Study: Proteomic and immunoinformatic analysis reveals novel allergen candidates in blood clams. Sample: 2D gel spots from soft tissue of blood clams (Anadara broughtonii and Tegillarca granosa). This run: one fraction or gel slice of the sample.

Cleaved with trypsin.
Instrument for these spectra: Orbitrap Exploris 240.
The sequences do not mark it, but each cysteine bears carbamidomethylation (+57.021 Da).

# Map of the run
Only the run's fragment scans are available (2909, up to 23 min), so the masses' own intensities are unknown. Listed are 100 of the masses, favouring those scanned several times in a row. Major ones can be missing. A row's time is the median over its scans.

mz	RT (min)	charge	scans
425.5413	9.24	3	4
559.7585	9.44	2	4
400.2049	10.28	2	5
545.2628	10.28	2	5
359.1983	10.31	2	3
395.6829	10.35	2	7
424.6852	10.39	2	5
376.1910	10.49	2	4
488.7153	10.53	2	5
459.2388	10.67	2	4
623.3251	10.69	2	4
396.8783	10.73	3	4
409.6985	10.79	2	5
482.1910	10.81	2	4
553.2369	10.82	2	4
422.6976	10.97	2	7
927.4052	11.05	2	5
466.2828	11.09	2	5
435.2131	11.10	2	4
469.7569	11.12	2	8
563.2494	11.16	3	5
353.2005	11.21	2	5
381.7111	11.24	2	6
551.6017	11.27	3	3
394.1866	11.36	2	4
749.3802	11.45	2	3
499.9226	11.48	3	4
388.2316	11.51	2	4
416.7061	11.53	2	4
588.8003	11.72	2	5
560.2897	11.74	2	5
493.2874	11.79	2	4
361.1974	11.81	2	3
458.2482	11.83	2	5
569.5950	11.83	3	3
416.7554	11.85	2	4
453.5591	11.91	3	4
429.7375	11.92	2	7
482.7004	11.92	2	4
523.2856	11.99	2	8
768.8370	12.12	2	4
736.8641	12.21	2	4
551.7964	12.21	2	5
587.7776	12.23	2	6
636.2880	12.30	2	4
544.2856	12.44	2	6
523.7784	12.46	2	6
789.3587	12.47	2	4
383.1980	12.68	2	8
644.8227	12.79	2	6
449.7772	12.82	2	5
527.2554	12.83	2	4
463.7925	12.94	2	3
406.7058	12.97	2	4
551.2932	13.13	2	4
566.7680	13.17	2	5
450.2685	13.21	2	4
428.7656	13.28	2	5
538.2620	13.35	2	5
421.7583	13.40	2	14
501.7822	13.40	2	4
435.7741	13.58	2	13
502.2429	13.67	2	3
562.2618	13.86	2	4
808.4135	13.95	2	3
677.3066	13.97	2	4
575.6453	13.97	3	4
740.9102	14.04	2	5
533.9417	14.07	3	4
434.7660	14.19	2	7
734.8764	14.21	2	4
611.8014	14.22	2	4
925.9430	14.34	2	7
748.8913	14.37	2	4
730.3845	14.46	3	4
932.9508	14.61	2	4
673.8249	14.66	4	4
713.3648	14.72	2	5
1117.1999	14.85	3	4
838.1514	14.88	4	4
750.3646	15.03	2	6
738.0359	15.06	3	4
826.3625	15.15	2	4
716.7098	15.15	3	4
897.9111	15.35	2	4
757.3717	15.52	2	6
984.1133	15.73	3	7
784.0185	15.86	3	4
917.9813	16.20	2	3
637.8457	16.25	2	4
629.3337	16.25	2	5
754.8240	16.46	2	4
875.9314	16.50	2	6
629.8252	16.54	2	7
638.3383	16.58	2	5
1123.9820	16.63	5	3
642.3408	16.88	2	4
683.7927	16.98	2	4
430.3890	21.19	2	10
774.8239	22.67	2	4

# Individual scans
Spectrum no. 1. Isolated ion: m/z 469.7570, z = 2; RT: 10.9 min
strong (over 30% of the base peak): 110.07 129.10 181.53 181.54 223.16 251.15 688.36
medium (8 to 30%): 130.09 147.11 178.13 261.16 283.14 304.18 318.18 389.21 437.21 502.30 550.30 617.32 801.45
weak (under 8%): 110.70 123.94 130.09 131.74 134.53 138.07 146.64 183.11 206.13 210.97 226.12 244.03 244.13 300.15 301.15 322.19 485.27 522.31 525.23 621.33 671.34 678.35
Fragment ions:
ion	m/z
imm H	110.07
y1-H2O	129.10
y1-NH3	130.09
y1	147.11
a2	223.16
y2-NH3	244.13
b2	251.15
y2	261.16
int. IAD	300.15
y3-NH3	301.15
b3-H2O	304.18
y3	318.18
b3	322.19
y4	389.21
b4	437.21
y5-NH3	485.27
y5	502.30
a5	522.31
b5	550.30
y6	617.32
b6	621.33
y7-NH3	671.34
b7	678.35
y7	688.36
y8	801.45
Leading candidate: HIADLAGNK (very strong, 99%)

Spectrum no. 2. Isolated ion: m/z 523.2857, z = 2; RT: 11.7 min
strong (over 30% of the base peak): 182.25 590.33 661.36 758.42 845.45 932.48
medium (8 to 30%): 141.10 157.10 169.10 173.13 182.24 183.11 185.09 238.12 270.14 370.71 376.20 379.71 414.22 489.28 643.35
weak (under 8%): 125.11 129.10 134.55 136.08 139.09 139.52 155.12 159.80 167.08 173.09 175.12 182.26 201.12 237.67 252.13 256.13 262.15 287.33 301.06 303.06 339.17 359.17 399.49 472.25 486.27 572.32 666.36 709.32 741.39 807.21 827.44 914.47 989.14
Fragment ions:
ion	m/z
int. PA-CO	141.10
int. SP-CO	157.10
int. SP-H2O	167.08
int. PA	169.10
int. AT	173.09
a2	173.13
y1	175.12
b2-H2O	183.11
int. SP	185.09
b2	201.12
int. SPA-H2O	238.12
int. SPA	256.13
y2	262.15
b3-H2O	270.14
y3-NH3	359.17
y7-H2O^2+	370.71
y3	376.20
y7^2+	379.71
y8-H2O^2+	414.22
y4-NH3	472.25
y4	489.28
y5-H2O	572.32
y5	590.33
y6-H2O	643.35
y6	661.36
y7-NH3	741.39
y7	758.42
y8-H2O	827.44
y8	845.45
y9-H2O	914.47
y9	932.48
Leading candidate: LSSPATLNSR (very strong, 99%)

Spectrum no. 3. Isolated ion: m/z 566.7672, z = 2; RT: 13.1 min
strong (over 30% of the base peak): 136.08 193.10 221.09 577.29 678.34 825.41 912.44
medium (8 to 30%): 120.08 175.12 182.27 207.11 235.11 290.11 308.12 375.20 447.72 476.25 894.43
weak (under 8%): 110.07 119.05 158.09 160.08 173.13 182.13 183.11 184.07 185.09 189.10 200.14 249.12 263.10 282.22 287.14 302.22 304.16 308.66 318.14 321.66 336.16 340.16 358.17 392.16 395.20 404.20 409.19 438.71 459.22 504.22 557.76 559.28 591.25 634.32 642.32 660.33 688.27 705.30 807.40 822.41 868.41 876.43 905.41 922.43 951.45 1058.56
Fragment ions:
ion	m/z
imm F	120.08
imm Y	136.08
y1-NH3	158.09
y1	175.12
a2	193.10
int. SF-CO	207.11
b2	221.09
int. SF	235.11
int. FT	249.12
y2-NH3	287.14
b3-H2O	290.11
y2	304.16
b3	308.12
int. SFT-H2O	318.14
int. SFT	336.16
y3-NH3	358.17
y3	375.20
y7-H2O^2+	404.20
y8-H2O^2+	447.72
y4-NH3	459.22
y4	476.25
prec-H2O^2+	557.76
y5-H2O	559.28
y5	577.29
y6-H2O	660.33
y6	678.34
y7-H2O	807.40
y7	825.41
y8-H2O	894.43
y8	912.44
Leading candidate: GYSFTTTAER (very strong, 99%)

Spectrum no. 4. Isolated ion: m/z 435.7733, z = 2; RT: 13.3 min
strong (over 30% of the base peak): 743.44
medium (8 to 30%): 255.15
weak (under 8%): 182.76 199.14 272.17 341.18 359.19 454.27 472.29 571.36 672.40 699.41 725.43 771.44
Fragment ions:
ion	m/z
b2	199.14
y2-NH3	255.15
y2	272.17
int. ATVS	359.19
y4	472.29
y5	571.36
y6	672.40
y7-H2O	725.43
y7	743.44
Leading candidate: (me2)-VATVSLPR (strong, 90%)

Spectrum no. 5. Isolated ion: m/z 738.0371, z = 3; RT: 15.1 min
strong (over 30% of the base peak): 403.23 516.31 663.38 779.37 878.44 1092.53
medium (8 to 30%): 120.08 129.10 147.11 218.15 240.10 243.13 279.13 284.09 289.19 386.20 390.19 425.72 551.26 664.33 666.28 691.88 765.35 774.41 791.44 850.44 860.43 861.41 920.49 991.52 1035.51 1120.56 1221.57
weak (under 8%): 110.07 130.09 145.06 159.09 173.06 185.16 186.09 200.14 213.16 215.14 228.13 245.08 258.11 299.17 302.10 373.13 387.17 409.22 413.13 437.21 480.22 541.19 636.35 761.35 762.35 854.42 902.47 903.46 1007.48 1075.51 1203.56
Fragment ions:
ion	m/z
imm H	110.07
imm F	120.08
y1-H2O	129.10
y1-NH3	130.09
int. GN(deam)-CO	145.06
y1	147.11
int. GN(deam)	173.06
int. VL-CO	185.16
int. NA	186.09
y2-H2O	200.14
int. VL	213.16
int. LE-CO	215.14
y2	218.15
int. NI	228.13
int. EQ-H2O	240.10
int. LE	243.13
int. N(deam)E	245.08
int. EQ	258.11
int. EGN(deam)-H2O	284.09
y3	289.19
int. INA	299.17
int. EGN(deam)	302.10
int. N(deam)EQ	373.13
y4-NH3	386.20
b7^2+	390.19
y4	403.23
a4	409.22
b4	437.21
int. HNID	480.22
y5	516.31
b5	551.26
y6	663.38
b7-H2O	761.35
b7-NH3	762.35
y7-NH3	774.41
b7	779.37
y7	791.44
a8	850.44
b8-H2O	860.43
b8-NH3	861.41
b8	878.44
y8-H2O	902.47
y8-NH3	903.46
y8	920.49
b9	991.52
y9	1035.51
y10-NH3	1075.51
y10	1092.53
b10	1120.56
y11-H2O	1203.56
y11	1221.57
Leading candidate: LGEHNIDVLEGN(deam)EQFINAAK (very strong, 98%)

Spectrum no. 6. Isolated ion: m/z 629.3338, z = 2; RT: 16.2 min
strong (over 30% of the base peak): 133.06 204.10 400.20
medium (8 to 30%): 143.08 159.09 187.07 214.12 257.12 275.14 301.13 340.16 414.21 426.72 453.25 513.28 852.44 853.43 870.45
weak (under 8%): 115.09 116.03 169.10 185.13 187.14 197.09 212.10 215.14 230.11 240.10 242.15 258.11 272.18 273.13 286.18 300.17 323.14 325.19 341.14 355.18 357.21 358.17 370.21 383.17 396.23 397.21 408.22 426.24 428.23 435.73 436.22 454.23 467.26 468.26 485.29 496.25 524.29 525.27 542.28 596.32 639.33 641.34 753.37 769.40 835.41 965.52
Fragment ions:
ion	m/z
int. AA-CO	115.09
y1-NH3	116.03
y1	133.06
int. AA	143.08
imm W	159.09
int. IA	185.13
y2-NH3	187.07
int. TI-CO	187.14
b2-NH3	197.09
y2	204.10
int. QT-H2O	212.10
b2	214.12
int. TI	215.14
int. QT	230.11
int. IQ	242.15
y3-H2O	257.12
y3-NH3	258.11
int. WI-CO	272.18
int. NW-CO	273.13
y3	275.14
int. TIA	286.18
int. WI	300.17
int. NW	301.13
int. QQT-H2O	340.16
int. TIAA	357.21
int. QQT	358.17
y4-H2O	370.21
b3-NH3	383.17
b3	400.20
int. NWI	414.21
int. WIQ	428.23
a4	485.29
b4-NH3	496.25
b4	513.28
int. NWIQ	542.28
b5	641.34
b6	769.40
b7-H2O	852.44
b7-NH3	853.43
b7	870.45
b8-H2O	965.52
Leading candidate: VNWIQQTIAAN (very strong, 99%)

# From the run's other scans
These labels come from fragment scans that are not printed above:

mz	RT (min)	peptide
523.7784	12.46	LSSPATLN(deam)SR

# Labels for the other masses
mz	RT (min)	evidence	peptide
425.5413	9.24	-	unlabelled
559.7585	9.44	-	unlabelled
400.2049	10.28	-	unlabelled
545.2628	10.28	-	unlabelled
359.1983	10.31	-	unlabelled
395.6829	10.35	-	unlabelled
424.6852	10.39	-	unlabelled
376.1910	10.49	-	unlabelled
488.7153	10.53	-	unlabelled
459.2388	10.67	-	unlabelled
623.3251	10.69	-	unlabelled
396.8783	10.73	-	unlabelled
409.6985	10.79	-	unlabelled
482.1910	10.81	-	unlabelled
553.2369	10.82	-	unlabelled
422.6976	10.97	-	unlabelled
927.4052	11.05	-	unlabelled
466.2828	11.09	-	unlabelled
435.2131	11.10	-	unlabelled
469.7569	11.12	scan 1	HIADLAGNK
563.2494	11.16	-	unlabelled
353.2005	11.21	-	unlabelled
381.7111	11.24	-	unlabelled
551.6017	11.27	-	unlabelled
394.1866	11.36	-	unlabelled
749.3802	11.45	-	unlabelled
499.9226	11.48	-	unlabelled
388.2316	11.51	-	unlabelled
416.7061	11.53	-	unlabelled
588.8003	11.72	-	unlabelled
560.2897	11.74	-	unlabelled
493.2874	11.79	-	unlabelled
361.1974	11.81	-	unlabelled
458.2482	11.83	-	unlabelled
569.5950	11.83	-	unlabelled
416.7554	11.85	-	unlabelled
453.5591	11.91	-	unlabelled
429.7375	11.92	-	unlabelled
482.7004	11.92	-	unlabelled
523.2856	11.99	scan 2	LSSPATLNSR
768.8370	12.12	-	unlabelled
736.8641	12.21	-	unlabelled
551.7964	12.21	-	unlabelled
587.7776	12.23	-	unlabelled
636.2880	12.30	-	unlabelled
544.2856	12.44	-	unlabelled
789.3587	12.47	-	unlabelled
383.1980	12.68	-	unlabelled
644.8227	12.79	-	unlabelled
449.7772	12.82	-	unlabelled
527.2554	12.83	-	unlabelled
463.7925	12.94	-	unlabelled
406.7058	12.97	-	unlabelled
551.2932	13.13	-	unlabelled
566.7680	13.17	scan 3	GYSFTTTAER
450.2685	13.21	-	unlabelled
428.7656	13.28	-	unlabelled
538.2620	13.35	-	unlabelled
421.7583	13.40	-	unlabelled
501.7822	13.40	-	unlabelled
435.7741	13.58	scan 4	(me2)-VATVSLPR
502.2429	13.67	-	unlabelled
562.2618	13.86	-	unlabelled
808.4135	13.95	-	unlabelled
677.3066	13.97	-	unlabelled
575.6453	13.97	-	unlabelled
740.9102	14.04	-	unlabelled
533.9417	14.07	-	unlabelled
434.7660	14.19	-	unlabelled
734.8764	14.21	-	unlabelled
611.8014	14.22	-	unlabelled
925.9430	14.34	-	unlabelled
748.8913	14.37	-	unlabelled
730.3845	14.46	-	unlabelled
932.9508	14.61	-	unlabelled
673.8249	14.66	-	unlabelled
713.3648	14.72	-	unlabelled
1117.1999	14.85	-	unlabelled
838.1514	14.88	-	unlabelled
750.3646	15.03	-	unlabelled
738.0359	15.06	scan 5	LGEHNIDVLEGN(deam)EQFINAAK
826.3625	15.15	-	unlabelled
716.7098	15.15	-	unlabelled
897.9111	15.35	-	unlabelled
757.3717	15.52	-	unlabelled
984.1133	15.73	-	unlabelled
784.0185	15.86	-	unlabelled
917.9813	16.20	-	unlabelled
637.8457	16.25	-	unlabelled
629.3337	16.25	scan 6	VNWIQQTIAAN
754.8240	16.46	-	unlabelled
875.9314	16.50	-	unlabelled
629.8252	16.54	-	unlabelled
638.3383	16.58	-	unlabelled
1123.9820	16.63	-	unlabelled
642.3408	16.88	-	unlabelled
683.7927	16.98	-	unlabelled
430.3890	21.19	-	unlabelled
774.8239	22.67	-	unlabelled